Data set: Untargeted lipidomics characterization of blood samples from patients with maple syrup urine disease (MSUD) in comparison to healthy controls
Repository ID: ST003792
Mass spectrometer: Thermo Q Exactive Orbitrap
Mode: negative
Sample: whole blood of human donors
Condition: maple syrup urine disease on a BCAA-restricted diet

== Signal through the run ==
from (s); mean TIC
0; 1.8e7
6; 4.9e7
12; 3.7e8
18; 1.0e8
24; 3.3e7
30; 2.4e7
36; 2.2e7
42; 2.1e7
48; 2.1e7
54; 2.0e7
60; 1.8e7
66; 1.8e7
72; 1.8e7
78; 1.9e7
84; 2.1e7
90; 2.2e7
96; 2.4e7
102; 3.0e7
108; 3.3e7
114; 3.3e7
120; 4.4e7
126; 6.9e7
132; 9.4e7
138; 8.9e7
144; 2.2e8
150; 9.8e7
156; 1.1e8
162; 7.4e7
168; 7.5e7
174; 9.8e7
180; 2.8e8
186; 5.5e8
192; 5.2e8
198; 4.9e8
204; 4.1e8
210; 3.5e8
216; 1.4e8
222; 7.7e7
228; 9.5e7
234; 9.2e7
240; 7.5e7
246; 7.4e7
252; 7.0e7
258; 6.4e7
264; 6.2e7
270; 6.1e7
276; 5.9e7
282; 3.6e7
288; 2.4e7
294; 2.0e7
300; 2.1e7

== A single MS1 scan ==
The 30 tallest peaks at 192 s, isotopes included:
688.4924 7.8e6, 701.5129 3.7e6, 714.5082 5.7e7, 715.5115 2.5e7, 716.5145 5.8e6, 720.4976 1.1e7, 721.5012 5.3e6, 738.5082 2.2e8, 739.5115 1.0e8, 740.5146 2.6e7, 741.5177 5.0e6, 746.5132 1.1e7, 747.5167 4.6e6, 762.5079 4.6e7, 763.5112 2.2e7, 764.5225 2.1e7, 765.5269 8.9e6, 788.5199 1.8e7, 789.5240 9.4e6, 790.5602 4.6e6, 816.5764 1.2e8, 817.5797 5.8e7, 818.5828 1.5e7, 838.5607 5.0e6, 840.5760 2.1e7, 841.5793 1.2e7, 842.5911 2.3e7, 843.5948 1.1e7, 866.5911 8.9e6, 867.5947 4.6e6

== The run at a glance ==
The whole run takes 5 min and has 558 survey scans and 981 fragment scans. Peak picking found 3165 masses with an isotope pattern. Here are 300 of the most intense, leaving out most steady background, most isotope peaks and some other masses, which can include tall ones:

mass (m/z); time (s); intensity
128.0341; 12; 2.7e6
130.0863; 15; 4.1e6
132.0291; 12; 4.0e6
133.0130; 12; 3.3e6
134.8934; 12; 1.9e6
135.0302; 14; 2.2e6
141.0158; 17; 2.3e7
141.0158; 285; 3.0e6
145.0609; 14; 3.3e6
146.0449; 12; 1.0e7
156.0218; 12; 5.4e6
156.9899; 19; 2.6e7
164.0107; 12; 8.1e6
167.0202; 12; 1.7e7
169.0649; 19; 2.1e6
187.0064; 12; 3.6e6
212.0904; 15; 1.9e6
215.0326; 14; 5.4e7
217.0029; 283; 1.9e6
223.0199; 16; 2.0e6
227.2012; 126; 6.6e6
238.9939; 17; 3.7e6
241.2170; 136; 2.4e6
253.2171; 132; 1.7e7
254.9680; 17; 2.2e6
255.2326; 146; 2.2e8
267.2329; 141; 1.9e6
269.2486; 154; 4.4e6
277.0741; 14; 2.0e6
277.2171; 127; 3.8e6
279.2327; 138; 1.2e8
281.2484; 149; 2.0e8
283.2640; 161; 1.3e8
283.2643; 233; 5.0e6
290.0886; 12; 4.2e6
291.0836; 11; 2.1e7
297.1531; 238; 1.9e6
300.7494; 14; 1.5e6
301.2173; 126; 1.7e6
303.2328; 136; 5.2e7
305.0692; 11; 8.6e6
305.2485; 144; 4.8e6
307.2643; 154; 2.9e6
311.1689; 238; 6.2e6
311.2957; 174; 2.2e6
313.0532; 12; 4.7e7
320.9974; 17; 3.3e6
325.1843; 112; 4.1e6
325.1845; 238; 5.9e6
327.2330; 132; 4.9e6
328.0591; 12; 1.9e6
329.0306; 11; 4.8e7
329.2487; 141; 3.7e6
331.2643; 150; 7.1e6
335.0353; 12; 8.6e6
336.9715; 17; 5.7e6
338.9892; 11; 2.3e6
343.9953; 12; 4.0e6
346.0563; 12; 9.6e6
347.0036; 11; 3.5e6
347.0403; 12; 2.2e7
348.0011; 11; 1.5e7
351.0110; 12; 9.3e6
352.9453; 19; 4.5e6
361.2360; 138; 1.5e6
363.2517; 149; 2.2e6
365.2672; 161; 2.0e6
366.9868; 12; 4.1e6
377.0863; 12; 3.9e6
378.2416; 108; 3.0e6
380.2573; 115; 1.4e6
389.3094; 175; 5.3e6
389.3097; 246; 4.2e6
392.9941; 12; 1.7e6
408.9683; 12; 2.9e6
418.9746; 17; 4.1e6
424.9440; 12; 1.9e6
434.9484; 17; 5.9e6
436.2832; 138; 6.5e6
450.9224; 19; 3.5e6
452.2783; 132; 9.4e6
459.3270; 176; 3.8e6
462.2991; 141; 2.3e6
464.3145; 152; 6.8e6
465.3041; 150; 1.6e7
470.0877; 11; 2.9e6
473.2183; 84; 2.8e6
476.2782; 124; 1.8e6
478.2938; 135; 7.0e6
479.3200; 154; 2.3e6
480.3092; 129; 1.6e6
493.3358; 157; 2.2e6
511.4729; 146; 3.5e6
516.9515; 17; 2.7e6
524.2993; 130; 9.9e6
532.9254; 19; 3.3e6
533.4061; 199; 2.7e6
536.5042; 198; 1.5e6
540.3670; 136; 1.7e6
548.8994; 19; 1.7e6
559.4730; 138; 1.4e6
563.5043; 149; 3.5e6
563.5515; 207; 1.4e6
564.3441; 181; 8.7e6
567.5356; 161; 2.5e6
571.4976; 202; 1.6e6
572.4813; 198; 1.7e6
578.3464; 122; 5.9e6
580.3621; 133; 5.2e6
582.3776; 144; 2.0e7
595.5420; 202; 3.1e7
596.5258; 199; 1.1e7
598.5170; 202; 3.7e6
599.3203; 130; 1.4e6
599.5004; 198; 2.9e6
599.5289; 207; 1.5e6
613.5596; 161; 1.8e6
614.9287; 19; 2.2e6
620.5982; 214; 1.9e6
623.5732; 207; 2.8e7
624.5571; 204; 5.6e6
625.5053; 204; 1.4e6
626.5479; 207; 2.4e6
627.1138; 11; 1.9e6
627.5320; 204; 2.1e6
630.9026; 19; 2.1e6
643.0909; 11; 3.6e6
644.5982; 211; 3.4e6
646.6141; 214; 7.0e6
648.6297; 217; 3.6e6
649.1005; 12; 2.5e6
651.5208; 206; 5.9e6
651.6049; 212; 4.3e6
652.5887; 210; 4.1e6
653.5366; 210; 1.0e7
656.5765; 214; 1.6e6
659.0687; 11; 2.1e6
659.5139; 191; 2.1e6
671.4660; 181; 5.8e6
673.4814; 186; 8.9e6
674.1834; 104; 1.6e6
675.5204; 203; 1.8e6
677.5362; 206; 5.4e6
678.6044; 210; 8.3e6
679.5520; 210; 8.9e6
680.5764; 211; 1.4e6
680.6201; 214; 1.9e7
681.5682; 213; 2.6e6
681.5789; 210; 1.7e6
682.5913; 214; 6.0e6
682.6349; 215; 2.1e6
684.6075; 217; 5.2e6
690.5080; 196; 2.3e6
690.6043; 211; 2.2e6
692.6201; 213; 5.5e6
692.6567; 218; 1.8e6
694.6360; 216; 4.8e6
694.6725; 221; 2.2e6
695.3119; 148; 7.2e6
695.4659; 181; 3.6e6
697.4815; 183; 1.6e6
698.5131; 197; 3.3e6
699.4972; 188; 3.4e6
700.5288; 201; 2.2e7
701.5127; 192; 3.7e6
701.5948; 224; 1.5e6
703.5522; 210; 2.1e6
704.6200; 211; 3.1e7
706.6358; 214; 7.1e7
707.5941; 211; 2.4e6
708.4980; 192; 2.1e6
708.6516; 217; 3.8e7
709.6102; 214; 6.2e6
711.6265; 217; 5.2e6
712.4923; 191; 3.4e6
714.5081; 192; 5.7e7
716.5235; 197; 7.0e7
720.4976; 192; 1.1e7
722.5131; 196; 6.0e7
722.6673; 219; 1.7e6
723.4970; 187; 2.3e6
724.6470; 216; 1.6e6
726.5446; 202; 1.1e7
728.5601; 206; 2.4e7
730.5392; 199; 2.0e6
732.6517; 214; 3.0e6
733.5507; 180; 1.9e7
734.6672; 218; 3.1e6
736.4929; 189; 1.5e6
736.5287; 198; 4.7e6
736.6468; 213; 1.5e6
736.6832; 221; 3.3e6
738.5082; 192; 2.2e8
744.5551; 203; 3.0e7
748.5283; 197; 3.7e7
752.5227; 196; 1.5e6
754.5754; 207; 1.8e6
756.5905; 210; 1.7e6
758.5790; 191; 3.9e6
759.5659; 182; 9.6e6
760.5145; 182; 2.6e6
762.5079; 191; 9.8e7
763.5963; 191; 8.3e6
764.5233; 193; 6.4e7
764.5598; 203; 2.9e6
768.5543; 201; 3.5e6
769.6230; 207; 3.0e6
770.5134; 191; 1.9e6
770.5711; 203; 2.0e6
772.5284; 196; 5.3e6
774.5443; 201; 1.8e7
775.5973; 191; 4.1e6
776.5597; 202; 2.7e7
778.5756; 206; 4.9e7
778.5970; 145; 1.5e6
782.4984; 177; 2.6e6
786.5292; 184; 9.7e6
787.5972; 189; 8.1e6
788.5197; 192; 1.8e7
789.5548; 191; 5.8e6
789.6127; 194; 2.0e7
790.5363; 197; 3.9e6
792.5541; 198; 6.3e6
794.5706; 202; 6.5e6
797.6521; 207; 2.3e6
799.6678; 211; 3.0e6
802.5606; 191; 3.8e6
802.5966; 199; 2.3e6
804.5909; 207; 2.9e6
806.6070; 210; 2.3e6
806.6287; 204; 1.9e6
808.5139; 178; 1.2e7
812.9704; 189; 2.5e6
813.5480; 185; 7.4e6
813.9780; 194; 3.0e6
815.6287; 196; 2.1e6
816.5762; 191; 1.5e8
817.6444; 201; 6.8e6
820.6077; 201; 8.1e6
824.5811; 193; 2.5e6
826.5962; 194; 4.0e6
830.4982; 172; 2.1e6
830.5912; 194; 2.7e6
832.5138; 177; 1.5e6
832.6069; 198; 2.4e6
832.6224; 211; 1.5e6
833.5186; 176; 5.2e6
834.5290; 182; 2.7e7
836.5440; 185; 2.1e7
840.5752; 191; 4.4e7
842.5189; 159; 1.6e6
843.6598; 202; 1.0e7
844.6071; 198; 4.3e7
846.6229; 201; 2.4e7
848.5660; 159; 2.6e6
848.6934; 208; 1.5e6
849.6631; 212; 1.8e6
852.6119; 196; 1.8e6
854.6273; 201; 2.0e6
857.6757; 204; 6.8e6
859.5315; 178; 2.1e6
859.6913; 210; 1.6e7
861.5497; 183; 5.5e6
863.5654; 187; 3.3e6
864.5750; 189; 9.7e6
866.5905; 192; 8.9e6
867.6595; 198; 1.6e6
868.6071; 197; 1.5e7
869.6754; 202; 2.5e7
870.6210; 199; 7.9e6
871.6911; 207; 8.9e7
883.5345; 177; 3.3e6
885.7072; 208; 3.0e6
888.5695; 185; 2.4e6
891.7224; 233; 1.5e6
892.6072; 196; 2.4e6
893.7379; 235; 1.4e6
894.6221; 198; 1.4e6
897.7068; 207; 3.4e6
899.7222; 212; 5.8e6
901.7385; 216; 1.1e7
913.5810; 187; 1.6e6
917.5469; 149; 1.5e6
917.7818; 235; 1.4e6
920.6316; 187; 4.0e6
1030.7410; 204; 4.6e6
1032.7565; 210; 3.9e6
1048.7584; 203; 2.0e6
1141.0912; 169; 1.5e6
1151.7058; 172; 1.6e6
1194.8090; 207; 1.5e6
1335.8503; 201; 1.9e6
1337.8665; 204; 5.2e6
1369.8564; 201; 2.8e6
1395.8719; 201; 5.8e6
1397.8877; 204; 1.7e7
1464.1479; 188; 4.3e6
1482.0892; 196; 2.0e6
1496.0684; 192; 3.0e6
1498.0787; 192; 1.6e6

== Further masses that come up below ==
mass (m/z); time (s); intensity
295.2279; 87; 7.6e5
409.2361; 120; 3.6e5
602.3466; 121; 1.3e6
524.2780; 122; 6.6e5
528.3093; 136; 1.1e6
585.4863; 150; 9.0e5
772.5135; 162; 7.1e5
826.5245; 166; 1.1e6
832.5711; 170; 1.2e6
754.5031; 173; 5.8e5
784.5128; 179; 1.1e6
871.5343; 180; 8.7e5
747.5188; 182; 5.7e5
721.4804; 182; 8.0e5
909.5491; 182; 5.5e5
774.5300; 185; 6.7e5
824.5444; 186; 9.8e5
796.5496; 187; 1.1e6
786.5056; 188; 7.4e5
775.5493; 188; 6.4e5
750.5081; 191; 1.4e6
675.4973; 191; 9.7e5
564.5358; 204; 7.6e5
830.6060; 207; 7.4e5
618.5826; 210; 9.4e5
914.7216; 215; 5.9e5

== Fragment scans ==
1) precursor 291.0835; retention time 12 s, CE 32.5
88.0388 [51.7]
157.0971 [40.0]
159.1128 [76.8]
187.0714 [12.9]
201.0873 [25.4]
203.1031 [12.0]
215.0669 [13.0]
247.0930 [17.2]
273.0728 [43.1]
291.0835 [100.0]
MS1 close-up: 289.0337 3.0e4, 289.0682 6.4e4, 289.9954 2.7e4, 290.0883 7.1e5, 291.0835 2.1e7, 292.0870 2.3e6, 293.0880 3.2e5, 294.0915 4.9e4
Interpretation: [M-H]- of C10H16N2O8: EDTA, O=C(O)CN(CCN(CC(=O)O)CC(=O)O)CC(=O)O. Estimated probability 0.92. Likely class: Carboxylic acids and derivatives.
Assigned peaks:
157.0971 C7H13N2O2- (loss of C3H2O6)
159.1128 C7H15N2O2- (loss of C3O6)
187.0714 C7H11N2O4- (loss of C3H4O4)
201.0873 C8H13N2O4- (loss of C2H2O4)
203.1031 C8H15N2O4- (loss of C2O4)
215.0669 C8H11N2O5- (loss of C2H4O3)
247.0930 C9H15N2O6- (loss of CO2)
273.0728 C10H13N2O7- (loss of H2O)
291.0835 C10H15N2O8- (precursor)
Candidates for C10H16N2O8 [M-H]-, with the chance of each:
EDTA, O=C(O)CN(CCN(CC(=O)O)CC(=O)O)CC(=O)O (0.92)
other (0.08)

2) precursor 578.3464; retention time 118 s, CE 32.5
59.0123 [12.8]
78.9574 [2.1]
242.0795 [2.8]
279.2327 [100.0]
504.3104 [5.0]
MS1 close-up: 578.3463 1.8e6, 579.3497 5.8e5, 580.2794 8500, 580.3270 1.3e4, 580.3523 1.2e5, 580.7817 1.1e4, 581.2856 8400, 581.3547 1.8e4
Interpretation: Likely the lipid LPC 18:2 (C26H50NO7P, [M+CH3COO]-). Estimated probability 0.86.
Assigned peaks:
279.2327 C18H31O2-
504.3104 C25H47NO7P- (loss of C3H6O2)

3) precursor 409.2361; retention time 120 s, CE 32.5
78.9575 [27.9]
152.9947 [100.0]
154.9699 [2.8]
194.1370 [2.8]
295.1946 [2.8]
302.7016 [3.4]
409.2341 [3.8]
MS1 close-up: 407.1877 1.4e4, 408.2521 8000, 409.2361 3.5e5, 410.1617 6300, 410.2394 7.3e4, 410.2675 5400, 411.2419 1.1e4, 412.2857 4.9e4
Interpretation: A weak lead: LPA 16:0, C19H39O7P, [M-H]-.

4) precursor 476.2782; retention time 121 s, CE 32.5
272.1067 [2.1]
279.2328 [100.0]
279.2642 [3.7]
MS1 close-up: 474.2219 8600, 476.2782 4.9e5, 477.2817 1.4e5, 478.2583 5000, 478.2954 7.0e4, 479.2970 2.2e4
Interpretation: Likely the lipid LPE 18:2 (C23H44NO7P, [M-H]-). Estimated probability 0.82.
Assigned peaks:
279.2328 C18H31O2- (loss of C5H12NO5P)

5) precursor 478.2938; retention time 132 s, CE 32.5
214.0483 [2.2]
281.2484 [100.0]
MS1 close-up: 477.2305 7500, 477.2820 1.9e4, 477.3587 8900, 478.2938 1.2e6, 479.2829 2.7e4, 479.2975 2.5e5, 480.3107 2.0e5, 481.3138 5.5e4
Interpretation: lysophosphatidylethanolamine; LPE 18:1; C23H46NO7P; [M-H]-.
Assigned peaks:
281.2484 C18H33O2- (loss of C5H12NO5P)

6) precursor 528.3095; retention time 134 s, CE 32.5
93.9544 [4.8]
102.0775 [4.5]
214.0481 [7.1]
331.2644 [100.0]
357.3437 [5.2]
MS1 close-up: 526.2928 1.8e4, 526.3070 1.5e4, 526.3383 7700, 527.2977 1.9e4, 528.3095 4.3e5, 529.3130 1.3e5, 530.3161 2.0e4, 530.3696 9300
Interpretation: Level 3: LPE 22:4 | C27H48NO7P | [M-H]-.
Assigned peaks:
214.0481 C5H13NO6P-
331.2644 C22H35O2- (loss of C5H12NO5P)

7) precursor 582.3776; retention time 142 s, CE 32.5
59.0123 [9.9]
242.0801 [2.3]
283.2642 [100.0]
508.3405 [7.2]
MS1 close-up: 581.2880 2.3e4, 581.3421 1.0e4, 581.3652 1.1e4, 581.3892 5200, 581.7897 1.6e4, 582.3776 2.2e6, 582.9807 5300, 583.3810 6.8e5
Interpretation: A weak lead: LPC 18:0, C26H54NO7P, [M+CH3COO]-. Estimated probability 0.65.
Assigned peaks:
283.2642 C18H35O2-
508.3405 C25H51NO7P- (loss of C3H6O2)

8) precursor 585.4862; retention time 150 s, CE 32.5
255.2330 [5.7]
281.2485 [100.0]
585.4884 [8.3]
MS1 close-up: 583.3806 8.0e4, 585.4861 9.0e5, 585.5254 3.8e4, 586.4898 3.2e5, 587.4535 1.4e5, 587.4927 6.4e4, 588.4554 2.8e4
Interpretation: Likely FAHFA 36:1, CCCCCCCCC=CCCCCCCCC(=O)OC(CCCCCCCCC)CCCCCCCC(=O)O or a close isomer (C36H68O4, [M+Na-2H]-). Another ion of the same compound would help confirm this. Estimated probability 0.73.
Assigned peaks:
255.2330 C16H31O2-
281.2485 C18H33O2-
585.4884 C36H66NaO4- (precursor)

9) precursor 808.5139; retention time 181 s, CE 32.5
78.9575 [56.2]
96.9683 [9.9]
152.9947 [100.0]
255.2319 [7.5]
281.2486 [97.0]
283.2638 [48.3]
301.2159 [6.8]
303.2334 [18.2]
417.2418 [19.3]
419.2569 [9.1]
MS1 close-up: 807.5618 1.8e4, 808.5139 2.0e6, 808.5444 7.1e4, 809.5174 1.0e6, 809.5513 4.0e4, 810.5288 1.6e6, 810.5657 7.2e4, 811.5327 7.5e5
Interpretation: [M-H]- of PS 38:5, C44H76NO10P. Estimated probability 0.98.
Assigned peaks:
152.9947 C3H6O5P-
255.2319 C16H31O2-
281.2486 C18H33O2-
283.2638 C18H35O2-
303.2334 C20H31O2-
419.2569 C21H40O6P-

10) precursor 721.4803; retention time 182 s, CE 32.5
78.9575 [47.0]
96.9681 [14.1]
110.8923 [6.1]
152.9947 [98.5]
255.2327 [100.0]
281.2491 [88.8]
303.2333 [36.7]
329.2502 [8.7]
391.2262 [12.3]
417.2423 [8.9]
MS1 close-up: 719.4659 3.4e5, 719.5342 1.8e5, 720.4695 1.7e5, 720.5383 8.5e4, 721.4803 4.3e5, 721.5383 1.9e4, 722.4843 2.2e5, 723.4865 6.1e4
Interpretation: The fragments point to phosphatidic acid: PA 18:1_20:4, C41H71O8P, [M-H]-.
Assigned peaks:
152.9947 C3H6O5P-
255.2327 C16H31O2-
281.2491 C18H33O2-
303.2333 C20H31O2-
391.2262 C19H36O6P-

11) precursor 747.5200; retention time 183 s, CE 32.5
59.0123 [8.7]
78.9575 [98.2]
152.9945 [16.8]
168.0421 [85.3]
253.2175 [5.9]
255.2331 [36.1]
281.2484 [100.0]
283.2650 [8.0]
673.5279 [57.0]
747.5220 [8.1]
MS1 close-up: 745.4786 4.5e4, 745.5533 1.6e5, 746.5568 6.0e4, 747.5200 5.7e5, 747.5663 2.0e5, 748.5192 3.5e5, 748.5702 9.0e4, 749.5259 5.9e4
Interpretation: [M-H]- of PG 16:0_18:1, C40H77O10P (rule-based lipid annotation).
Assigned peaks:
168.0421 C8H8O4-•
253.2175 C16H29O2-
255.2331 C16H31O2-
281.2484 C18H33O2-
747.5220 C40H76O10P- (precursor)

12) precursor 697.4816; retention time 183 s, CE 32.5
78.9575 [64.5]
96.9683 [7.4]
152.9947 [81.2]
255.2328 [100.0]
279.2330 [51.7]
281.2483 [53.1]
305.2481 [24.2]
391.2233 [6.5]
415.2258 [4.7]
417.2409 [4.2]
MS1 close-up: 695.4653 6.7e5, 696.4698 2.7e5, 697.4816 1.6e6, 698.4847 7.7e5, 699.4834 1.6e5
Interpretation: phosphatidic acid; PA 36:3; C39H71O8P; [M-H]-.
Assigned peaks:
152.9947 C3H6O5P-
255.2328 C16H31O2-
279.2330 C18H31O2-
281.2483 C18H33O2-
305.2481 C20H33O2-
415.2258 C21H36O6P-
417.2409 C21H38O6P-

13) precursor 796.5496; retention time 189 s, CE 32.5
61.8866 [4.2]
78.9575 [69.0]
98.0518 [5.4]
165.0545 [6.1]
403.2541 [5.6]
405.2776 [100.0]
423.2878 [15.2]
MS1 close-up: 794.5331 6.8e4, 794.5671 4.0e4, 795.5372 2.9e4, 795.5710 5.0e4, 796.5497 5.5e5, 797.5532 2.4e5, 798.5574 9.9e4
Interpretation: A weak lead: PS O-38:4, C44H80NO9P, [M-H]-. Estimated probability 0.61.
Assigned peaks:
405.2776 C21H42O5P-
423.2878 C21H44O6P-

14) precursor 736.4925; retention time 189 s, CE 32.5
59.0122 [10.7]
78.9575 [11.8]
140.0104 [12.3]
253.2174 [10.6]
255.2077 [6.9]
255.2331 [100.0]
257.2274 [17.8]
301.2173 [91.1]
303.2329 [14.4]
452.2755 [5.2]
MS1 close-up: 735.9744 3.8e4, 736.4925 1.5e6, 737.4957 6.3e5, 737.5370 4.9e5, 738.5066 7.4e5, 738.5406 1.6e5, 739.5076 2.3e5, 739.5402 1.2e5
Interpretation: [M-H]- of PE 16:0_20:5, C41H72NO8P (rule-based lipid annotation).
Assigned peaks:
140.0104 C6H4O4-•
253.2174 C16H29O2-
255.2331 C16H31O2-
257.2274 C19H29-
301.2173 C20H29O2-
303.2329 C20H31O2-

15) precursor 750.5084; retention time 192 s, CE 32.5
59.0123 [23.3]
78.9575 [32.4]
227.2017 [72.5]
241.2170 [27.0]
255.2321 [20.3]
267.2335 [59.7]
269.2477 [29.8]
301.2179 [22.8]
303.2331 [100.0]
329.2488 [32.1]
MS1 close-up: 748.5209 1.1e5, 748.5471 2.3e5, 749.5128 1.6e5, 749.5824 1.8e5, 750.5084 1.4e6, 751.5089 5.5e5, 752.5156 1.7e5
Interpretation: Level 3: PE 37:5 | C42H74NO8P | [M-H]-.
Assigned peaks:
227.2017 C14H27O2-
241.2170 C15H29O2-
255.2321 C16H31O2-
267.2335 C17H31O2-
269.2477 C17H33O2-
301.2179 C20H29O2-
303.2331 C20H31O2-
329.2488 C22H33O2-

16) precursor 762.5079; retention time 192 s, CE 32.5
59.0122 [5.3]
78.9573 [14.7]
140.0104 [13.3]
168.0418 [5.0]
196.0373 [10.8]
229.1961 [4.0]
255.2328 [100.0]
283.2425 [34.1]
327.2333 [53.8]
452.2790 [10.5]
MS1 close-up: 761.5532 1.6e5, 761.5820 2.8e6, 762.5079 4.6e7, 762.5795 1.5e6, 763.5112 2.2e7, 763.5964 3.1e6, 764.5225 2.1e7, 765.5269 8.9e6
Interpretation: [M-H]- of PE 16:0_22:6, C43H74NO8P (rule-based lipid annotation).
Assigned peaks:
140.0104 C6H4O4-•
196.0373 C5H11NO5P-
255.2328 C16H31O2-
283.2425 C21H31-
327.2333 C22H31O2-

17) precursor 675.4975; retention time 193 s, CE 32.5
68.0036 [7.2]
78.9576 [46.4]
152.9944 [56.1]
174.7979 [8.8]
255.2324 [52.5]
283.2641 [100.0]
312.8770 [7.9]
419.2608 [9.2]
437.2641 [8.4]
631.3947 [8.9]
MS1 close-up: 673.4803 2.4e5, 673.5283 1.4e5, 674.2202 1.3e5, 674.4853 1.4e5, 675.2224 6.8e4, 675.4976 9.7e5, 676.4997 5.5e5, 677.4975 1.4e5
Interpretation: Level 3: PA 16:0_18:0 | C37H73O8P | [M-H]-. Branching and the place of the chain on the backbone are not determined.
Assigned peaks:
255.2324 C16H31O2-
283.2641 C18H35O2-

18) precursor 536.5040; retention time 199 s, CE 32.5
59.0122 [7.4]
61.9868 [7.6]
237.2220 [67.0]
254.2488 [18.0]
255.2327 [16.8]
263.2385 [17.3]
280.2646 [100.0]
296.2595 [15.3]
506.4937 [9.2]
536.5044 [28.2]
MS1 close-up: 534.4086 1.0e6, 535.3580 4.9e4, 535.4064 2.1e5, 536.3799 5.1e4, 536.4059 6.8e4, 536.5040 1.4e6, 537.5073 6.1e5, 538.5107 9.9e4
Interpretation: C34H67NO3, seen as [M-H]-: Cer 34:1;O2. Sum composition; the individual chains are not resolved.
Assigned peaks:
237.2220 C16H29O-
254.2488 C16H32NO-
255.2327 C16H31O2-
263.2385 C18H31O-
280.2646 C18H34NO-
296.2595 C18H34NO2-
506.4937 C33H64NO2- (loss of CH2O)
536.5044 C34H66NO3- (precursor)

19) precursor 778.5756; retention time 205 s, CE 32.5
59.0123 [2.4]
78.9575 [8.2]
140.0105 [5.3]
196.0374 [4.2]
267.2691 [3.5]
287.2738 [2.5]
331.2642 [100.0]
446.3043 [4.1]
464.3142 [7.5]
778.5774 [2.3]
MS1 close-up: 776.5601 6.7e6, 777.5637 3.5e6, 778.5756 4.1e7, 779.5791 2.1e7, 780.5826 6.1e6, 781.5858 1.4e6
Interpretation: A weak lead: PE O-40:5, C45H82NO7P, [M-H]-. Estimated probability 0.52.
Assigned peaks:
196.0374 C5H11NO5P-
331.2642 C22H35O2-
446.3043 C23H45NO5P-
464.3142 C23H47NO6P-
778.5774 C45H81NO7P- (precursor)

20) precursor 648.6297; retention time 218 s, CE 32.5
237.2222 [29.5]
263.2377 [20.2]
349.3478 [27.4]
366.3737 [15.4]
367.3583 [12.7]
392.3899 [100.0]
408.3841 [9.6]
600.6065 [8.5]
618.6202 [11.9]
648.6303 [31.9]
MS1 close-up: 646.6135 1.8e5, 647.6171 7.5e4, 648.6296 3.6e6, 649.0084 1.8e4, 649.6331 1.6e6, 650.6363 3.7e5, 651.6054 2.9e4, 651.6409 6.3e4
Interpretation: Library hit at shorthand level: Cer 42:1;O2 | C42H83NO3 | [M-H]-. Belongs to ceramide.
Assigned peaks:
237.2222 C16H29O-
263.2377 C18H31O-
349.3478 C24H45O-
366.3737 C24H48NO-
367.3583 C24H47O2-
392.3899 C26H50NO-
408.3841 C26H50NO2-
600.6065 C41H78NO- (loss of CH4O2)
648.6303 C42H82NO3- (precursor)

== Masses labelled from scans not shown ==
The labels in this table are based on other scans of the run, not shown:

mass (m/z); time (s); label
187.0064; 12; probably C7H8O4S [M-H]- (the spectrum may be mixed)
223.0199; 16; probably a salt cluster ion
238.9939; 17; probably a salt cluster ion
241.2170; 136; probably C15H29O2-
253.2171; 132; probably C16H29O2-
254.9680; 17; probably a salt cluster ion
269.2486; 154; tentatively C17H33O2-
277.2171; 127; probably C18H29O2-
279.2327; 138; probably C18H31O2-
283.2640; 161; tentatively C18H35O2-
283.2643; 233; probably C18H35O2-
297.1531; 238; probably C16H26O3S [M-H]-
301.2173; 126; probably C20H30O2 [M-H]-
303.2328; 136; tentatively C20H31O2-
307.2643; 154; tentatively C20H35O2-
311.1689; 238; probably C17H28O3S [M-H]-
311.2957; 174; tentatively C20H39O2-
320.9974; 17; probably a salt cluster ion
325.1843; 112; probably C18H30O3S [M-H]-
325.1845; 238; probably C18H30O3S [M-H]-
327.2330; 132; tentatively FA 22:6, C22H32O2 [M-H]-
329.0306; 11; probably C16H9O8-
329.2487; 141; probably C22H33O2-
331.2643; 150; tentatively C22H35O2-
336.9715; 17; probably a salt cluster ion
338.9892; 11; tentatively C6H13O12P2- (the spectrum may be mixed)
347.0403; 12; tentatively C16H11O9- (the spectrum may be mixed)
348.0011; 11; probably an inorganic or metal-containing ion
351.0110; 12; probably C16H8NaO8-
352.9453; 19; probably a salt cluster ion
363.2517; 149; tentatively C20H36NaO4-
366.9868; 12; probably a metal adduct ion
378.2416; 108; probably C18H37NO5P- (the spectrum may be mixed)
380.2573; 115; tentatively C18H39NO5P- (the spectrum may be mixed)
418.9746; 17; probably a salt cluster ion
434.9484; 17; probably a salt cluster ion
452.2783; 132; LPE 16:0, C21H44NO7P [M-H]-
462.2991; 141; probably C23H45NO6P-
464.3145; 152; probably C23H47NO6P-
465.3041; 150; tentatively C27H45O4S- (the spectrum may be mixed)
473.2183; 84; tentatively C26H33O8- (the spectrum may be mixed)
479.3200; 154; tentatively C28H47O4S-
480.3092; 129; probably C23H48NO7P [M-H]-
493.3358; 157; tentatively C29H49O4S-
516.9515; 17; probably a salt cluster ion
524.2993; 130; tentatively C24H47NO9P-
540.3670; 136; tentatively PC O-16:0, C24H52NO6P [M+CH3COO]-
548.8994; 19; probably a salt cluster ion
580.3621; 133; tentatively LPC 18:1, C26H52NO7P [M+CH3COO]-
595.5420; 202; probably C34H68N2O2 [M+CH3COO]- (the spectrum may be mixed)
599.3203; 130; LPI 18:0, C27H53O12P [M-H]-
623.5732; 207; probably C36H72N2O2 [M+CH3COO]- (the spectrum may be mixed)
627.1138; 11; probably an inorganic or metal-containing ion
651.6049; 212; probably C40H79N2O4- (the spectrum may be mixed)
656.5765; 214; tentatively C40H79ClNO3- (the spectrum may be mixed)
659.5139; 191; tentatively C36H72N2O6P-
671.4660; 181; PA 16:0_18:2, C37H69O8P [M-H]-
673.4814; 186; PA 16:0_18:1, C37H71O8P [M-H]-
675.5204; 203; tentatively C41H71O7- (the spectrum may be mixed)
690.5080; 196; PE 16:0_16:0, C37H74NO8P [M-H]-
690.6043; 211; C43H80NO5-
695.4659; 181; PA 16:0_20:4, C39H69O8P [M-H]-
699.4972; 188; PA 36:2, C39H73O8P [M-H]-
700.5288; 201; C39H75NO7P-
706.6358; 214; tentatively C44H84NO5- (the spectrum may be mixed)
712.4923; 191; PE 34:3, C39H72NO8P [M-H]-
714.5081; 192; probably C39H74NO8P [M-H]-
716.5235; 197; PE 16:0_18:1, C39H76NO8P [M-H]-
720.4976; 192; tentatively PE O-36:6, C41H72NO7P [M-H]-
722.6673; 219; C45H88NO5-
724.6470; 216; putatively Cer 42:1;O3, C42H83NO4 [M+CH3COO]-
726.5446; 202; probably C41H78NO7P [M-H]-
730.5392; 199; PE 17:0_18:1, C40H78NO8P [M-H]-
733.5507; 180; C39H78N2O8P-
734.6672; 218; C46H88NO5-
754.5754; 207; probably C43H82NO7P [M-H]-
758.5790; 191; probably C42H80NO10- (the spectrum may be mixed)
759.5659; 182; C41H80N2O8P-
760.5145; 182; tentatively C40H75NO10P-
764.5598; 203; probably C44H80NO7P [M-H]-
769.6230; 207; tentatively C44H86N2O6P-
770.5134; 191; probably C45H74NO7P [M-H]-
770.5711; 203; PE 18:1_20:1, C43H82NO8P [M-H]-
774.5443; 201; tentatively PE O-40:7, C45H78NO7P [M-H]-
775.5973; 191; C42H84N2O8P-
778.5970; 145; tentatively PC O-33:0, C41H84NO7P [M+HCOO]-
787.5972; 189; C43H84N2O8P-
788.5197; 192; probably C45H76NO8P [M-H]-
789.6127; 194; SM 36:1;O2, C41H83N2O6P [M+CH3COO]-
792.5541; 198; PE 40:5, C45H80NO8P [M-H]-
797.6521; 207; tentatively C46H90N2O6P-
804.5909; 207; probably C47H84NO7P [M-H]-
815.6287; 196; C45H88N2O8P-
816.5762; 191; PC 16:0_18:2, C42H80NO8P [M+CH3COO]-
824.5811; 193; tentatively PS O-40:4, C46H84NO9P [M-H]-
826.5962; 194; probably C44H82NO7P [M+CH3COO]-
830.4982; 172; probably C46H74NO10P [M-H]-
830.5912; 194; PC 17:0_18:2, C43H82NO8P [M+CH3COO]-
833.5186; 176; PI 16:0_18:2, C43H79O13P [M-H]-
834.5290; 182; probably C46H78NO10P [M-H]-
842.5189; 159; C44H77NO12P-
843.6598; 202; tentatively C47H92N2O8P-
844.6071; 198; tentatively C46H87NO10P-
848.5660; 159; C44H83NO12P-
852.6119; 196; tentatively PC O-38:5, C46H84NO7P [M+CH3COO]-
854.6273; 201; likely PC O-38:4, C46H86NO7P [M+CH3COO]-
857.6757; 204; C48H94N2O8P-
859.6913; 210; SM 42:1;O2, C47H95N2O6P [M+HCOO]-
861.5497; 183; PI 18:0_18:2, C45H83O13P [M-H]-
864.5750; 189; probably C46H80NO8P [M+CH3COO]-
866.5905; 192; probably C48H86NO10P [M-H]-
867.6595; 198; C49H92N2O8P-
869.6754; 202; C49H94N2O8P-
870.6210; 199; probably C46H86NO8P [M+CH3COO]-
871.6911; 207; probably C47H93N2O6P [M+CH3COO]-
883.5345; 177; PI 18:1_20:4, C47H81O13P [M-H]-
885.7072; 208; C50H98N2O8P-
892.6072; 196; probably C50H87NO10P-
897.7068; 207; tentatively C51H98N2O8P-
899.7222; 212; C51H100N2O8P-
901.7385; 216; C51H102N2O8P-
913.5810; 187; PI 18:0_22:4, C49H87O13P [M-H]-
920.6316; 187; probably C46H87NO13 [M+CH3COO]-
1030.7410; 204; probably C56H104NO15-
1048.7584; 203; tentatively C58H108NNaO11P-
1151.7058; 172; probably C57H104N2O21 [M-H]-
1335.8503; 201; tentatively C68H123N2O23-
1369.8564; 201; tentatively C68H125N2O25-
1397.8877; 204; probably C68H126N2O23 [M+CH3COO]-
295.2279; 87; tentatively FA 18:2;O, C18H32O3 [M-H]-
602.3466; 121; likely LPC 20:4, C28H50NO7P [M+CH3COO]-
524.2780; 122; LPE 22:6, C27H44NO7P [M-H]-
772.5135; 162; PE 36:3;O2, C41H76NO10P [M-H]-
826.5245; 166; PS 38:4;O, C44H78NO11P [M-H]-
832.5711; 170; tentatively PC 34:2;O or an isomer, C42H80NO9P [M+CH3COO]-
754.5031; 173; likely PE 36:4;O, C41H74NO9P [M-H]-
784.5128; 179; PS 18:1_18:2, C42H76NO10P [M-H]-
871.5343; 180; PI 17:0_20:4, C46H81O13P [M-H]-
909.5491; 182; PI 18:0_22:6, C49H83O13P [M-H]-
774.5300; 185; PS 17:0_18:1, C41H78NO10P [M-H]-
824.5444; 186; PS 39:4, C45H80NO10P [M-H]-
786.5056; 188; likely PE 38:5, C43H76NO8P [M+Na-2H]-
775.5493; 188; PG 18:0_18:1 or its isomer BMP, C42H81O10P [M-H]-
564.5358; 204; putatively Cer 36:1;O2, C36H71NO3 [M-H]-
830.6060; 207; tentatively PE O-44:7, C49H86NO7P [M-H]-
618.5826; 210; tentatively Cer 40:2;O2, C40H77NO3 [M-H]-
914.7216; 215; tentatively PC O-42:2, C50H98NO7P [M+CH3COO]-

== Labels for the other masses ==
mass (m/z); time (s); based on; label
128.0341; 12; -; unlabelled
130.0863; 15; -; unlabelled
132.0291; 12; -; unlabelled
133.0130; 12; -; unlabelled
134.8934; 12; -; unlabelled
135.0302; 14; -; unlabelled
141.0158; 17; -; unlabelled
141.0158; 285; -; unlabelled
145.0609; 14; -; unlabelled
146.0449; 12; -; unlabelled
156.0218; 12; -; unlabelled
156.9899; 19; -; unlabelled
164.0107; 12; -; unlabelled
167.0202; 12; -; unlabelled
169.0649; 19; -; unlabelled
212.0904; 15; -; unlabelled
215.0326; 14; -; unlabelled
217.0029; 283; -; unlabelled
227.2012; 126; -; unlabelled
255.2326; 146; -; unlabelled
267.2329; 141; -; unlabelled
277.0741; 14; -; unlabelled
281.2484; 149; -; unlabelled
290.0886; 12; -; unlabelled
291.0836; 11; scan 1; EDTA, C10H16N2O8 [M-H]-, usually a lab contaminant
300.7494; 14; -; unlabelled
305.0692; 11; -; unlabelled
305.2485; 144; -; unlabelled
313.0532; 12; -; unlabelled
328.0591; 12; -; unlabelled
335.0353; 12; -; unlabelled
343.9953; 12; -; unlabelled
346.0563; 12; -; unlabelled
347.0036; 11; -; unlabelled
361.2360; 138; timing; probably [M-H+CH3COONa]- of the molecule that gives 279.2327 (C18H32O2)
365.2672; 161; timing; probably [M-H+CH3COONa]- of the molecule that gives 283.2640 (tentatively C18H36O2)
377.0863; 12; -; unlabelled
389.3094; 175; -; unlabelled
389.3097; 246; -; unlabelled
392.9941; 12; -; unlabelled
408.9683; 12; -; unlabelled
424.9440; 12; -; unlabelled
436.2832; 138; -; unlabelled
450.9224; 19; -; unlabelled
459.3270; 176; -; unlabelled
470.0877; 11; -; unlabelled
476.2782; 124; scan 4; likely LPE 18:2, C23H44NO7P [M-H]-
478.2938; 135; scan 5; LPE 18:1, C23H46NO7P [M-H]-
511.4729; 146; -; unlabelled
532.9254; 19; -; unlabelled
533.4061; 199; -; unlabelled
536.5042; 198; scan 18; putatively Cer 34:1;O2, C34H67NO3 [M-H]-
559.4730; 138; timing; probably [2M-H]- of the molecule that gives 279.2327 (C18H32O2)
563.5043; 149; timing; probably [M-H]- of the molecule that gives 585.4863 (likely FAHFA 36:1 or an isomer)
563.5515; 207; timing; probably [M-H]- of the molecule that gives 623.5732 (C36H72N2O2)
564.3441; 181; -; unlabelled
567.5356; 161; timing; probably [2M-H]- of the molecule that gives 283.2640 (tentatively C18H36O2)
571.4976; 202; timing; probably [M+Cl]- of the molecule that gives 595.5420 (C34H68N2O2)
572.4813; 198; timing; probably [M+Cl]- of the molecule that gives 536.5042 (putatively Cer 34:1;O2)
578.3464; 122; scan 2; likely LPC 18:2, C26H50NO7P [M+CH3COO]-
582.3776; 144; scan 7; tentatively LPC 18:0, C26H54NO7P [M+CH3COO]-
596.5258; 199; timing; probably [M+CH3COO]- of the molecule that gives 536.5042 (putatively Cer 34:1;O2)
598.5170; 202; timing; probably [M+NO3]- of the molecule that gives 595.5420 (C34H68N2O2)
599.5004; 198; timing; probably [M+NO3]- of the molecule that gives 536.5042 (putatively Cer 34:1;O2)
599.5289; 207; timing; probably [M+Cl]- of the molecule that gives 623.5732 (C36H72N2O2)
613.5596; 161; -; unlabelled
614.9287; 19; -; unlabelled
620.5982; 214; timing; probably [M-H]- of the molecule that gives 656.5765 (tentatively C40H79NO3)
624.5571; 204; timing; probably [M+CH3COO]- of the molecule that gives 564.5358 (putatively Cer 36:1;O2)
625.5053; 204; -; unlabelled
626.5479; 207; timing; probably [M+NO3]- of the molecule that gives 623.5732 (C36H72N2O2)
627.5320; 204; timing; probably [M+NO3]- of the molecule that gives 564.5358 (putatively Cer 36:1;O2)
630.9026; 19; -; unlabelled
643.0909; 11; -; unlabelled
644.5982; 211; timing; probably [M-H]- of the molecule that gives 690.6043 (C42H79NO3)
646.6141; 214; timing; probably [M-H]- of the molecule that gives 706.6358 (tentatively C42H81NO3)
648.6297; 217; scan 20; putatively Cer 42:1;O2, C42H83NO3 [M-H]-
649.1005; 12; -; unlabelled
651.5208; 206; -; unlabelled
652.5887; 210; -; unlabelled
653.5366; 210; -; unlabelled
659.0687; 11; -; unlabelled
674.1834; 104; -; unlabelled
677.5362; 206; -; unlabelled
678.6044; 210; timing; probably [M+CH3COO]- of the molecule that gives 618.5826 (tentatively Cer 40:2;O2)
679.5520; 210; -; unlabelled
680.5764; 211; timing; probably [M+Cl]- of the molecule that gives 690.6043 (C42H79NO3)
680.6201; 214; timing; probably [M+CH3COO]- of the molecule that gives 656.5765 (tentatively C40H79NO3)
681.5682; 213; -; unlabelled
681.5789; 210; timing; probably [M+NO3]- of the molecule that gives 618.5826 (tentatively Cer 40:2;O2)
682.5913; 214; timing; probably [M+Cl]- of the molecule that gives 706.6358 (tentatively C42H81NO3)
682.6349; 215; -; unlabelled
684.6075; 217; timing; probably [M+Cl]- of the molecule that gives 648.6297 (putatively Cer 42:1;O2)
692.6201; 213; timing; probably [M+HCOO]- of the molecule that gives 706.6358 (tentatively C42H81NO3)
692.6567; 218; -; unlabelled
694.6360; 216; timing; probably [M+HCOO]- of the molecule that gives 648.6297 (putatively Cer 42:1;O2)
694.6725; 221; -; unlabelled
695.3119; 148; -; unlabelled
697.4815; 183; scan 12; PA 36:3, C39H71O8P [M-H]-
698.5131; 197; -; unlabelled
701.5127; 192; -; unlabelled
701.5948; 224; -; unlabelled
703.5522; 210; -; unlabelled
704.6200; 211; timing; probably [M+CH3COO]- of the molecule that gives 690.6043 (C42H79NO3)
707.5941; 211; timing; probably [M+NO3]- of the molecule that gives 690.6043 (C42H79NO3)
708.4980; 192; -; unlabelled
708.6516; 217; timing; probably [M+CH3COO]- of the molecule that gives 648.6297 (putatively Cer 42:1;O2)
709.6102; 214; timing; probably [M+NO3]- of the molecule that gives 706.6358 (tentatively C42H81NO3)
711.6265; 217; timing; probably [M+NO3]- of the molecule that gives 648.6297 (putatively Cer 42:1;O2)
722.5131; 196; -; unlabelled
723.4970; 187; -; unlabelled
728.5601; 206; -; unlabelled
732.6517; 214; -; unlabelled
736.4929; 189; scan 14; PE 16:0_20:5, C41H72NO8P [M-H]-
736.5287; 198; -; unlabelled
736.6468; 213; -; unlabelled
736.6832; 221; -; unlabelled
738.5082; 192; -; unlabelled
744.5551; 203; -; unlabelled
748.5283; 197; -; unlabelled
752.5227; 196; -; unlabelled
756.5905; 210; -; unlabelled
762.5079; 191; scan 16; PE 16:0_22:6, C43H74NO8P [M-H]-
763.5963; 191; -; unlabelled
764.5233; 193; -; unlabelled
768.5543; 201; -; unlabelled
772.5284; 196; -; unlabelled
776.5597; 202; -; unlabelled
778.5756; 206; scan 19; tentatively PE O-40:5, C45H82NO7P [M-H]-
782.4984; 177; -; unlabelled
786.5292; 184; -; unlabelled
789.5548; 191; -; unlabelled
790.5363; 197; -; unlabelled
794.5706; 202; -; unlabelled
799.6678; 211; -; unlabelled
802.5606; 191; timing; probably [M+HCOO]- of the molecule that gives 816.5762 (PC 16:0_18:2)
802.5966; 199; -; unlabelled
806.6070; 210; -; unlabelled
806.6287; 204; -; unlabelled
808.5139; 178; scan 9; PS 38:5, C44H76NO10P [M-H]-
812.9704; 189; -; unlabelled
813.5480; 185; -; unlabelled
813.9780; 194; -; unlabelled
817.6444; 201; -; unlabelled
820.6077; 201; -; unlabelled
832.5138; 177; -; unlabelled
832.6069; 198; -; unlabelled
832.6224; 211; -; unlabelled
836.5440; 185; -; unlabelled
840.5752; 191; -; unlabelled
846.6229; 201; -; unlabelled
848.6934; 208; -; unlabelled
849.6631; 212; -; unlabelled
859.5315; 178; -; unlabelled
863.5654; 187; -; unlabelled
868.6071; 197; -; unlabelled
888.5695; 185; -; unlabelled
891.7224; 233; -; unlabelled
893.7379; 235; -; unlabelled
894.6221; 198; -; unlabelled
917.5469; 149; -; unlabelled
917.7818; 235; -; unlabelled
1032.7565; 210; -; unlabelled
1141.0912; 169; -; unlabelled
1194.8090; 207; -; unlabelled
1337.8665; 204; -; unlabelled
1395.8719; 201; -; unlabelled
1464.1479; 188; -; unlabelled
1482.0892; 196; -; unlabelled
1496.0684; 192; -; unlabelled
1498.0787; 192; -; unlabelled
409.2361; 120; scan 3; tentatively LPA 16:0, C19H39O7P [M-H]-
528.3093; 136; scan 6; LPE 22:4, C27H48NO7P [M-H]-
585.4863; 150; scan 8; likely FAHFA 36:1 or an isomer, C36H68O4 [M+Na-2H]-
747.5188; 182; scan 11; PG 16:0_18:1 or its isomer BMP, C40H77O10P [M-H]-
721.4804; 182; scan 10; PA 18:1_20:4, C41H71O8P [M-H]-
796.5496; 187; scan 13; tentatively PS O-38:4, C44H80NO9P [M-H]-
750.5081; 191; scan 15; PE 37:5, C42H74NO8P [M-H]-
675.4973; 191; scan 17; PA 16:0_18:0, C37H73O8P [M-H]-

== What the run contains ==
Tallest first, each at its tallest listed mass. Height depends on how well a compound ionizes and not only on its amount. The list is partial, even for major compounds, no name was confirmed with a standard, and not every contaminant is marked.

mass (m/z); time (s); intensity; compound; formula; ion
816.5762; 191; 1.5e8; PC 16:0_18:2; C42H80NO8P; [M+CH3COO]-
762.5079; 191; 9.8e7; PE 16:0_22:6; C43H74NO8P; [M-H]-
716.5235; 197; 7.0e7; PE 16:0_18:1; C39H76NO8P; [M-H]-
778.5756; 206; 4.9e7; tentatively PE O-40:5; C45H82NO7P; [M-H]-
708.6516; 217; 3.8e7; putatively Cer 42:1;O2; C42H83NO3; probably [M+CH3COO]-
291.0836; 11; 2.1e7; EDTA, usually a lab contaminant; C10H16N2O8; [M-H]-
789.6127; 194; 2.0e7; SM 36:1;O2; C41H83N2O6P; [M+CH3COO]-
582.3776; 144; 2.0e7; tentatively LPC 18:0; C26H54NO7P; [M+CH3COO]-
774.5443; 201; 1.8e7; tentatively PE O-40:7; C45H78NO7P; [M-H]-
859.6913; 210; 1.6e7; SM 42:1;O2; C47H95N2O6P; [M+HCOO]-
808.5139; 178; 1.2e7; PS 38:5; C44H76NO10P; [M-H]-
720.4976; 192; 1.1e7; tentatively PE O-36:6; C41H72NO7P; [M-H]-
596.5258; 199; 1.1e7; putatively Cer 34:1;O2; C34H67NO3; probably [M+CH3COO]-
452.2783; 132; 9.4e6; LPE 16:0; C21H44NO7P; [M-H]-
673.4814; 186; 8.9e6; PA 16:0_18:1; C37H71O8P; [M-H]-
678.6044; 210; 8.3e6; tentatively Cer 40:2;O2; C40H77NO3; probably [M+CH3COO]-
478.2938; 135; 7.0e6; LPE 18:1; C23H46NO7P; [M-H]-
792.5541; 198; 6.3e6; PE 40:5; C45H80NO8P; [M-H]-
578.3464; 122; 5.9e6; likely LPC 18:2; C26H50NO7P; [M+CH3COO]-
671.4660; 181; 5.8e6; PA 16:0_18:2; C37H69O8P; [M-H]-
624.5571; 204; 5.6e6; putatively Cer 36:1;O2; C36H71NO3; probably [M+CH3COO]-
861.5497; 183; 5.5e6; PI 18:0_18:2; C45H83O13P; [M-H]-
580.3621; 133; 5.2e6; tentatively LPC 18:1; C26H52NO7P; [M+CH3COO]-
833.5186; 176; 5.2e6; PI 16:0_18:2; C43H79O13P; [M-H]-
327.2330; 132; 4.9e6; tentatively FA 22:6; C22H32O2; [M-H]-
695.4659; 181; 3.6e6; PA 16:0_20:4; C39H69O8P; [M-H]-
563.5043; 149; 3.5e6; likely FAHFA 36:1 or an isomer; C36H68O4; probably [M-H]-
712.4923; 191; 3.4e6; PE 34:3; C39H72NO8P; [M-H]-
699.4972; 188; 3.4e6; PA 36:2; C39H73O8P; [M-H]-
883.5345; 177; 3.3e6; PI 18:1_20:4; C47H81O13P; [M-H]-
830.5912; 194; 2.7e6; PC 17:0_18:2; C43H82NO8P; [M+CH3COO]-
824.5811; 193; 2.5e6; tentatively PS O-40:4; C46H84NO9P; [M-H]-
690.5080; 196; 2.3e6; PE 16:0_16:0; C37H74NO8P; [M-H]-
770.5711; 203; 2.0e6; PE 18:1_20:1; C43H82NO8P; [M-H]-
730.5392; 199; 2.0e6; PE 17:0_18:1; C40H78NO8P; [M-H]-
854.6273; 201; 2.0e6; likely PC O-38:4; C46H86NO7P; [M+CH3COO]-
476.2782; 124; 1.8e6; likely LPE 18:2; C23H44NO7P; [M-H]-
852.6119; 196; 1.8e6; tentatively PC O-38:5; C46H84NO7P; [M+CH3COO]-
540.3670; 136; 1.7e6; tentatively PC O-16:0; C24H52NO6P; [M+CH3COO]-
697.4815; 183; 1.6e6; PA 36:3; C39H71O8P; [M-H]-
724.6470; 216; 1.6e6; putatively Cer 42:1;O3; C42H83NO4; [M+CH3COO]-
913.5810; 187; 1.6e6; PI 18:0_22:4; C49H87O13P; [M-H]-
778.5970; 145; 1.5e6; tentatively PC O-33:0; C41H84NO7P; [M+HCOO]-
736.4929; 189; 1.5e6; PE 16:0_20:5; C41H72NO8P; [M-H]-
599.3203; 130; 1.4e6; LPI 18:0; C27H53O12P; [M-H]-
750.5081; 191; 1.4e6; PE 37:5; C42H74NO8P; [M-H]-
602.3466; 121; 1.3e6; likely LPC 20:4; C28H50NO7P; [M+CH3COO]-
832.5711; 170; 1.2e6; tentatively PC 34:2;O or an isomer; C42H80NO9P; [M+CH3COO]-
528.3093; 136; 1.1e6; LPE 22:4; C27H48NO7P; [M-H]-
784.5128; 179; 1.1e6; PS 18:1_18:2; C42H76NO10P; [M-H]-
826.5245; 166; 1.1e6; PS 38:4;O; C44H78NO11P; [M-H]-
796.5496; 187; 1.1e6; tentatively PS O-38:4; C44H80NO9P; [M-H]-
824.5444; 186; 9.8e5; PS 39:4; C45H80NO10P; [M-H]-
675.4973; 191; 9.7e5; PA 16:0_18:0; C37H73O8P; [M-H]-
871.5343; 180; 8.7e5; PI 17:0_20:4; C46H81O13P; [M-H]-
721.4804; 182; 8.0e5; PA 18:1_20:4; C41H71O8P; [M-H]-
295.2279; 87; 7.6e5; tentatively FA 18:2;O; C18H32O3; [M-H]-
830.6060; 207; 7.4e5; tentatively PE O-44:7; C49H86NO7P; [M-H]-
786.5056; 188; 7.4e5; likely PE 38:5; C43H76NO8P; [M+Na-2H]-
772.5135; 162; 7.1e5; PE 36:3;O2; C41H76NO10P; [M-H]-
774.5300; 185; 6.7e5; PS 17:0_18:1; C41H78NO10P; [M-H]-
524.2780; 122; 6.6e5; LPE 22:6; C27H44NO7P; [M-H]-
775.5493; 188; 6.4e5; PG 18:0_18:1 or its isomer BMP; C42H81O10P; [M-H]-
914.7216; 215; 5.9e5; tentatively PC O-42:2; C50H98NO7P; [M+CH3COO]-
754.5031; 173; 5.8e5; likely PE 36:4;O; C41H74NO9P; [M-H]-
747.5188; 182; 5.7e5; PG 16:0_18:1 or its isomer BMP; C40H77O10P; [M-H]-
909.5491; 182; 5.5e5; PI 18:0_22:6; C49H83O13P; [M-H]-
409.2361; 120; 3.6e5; tentatively LPA 16:0; C19H39O7P; [M-H]-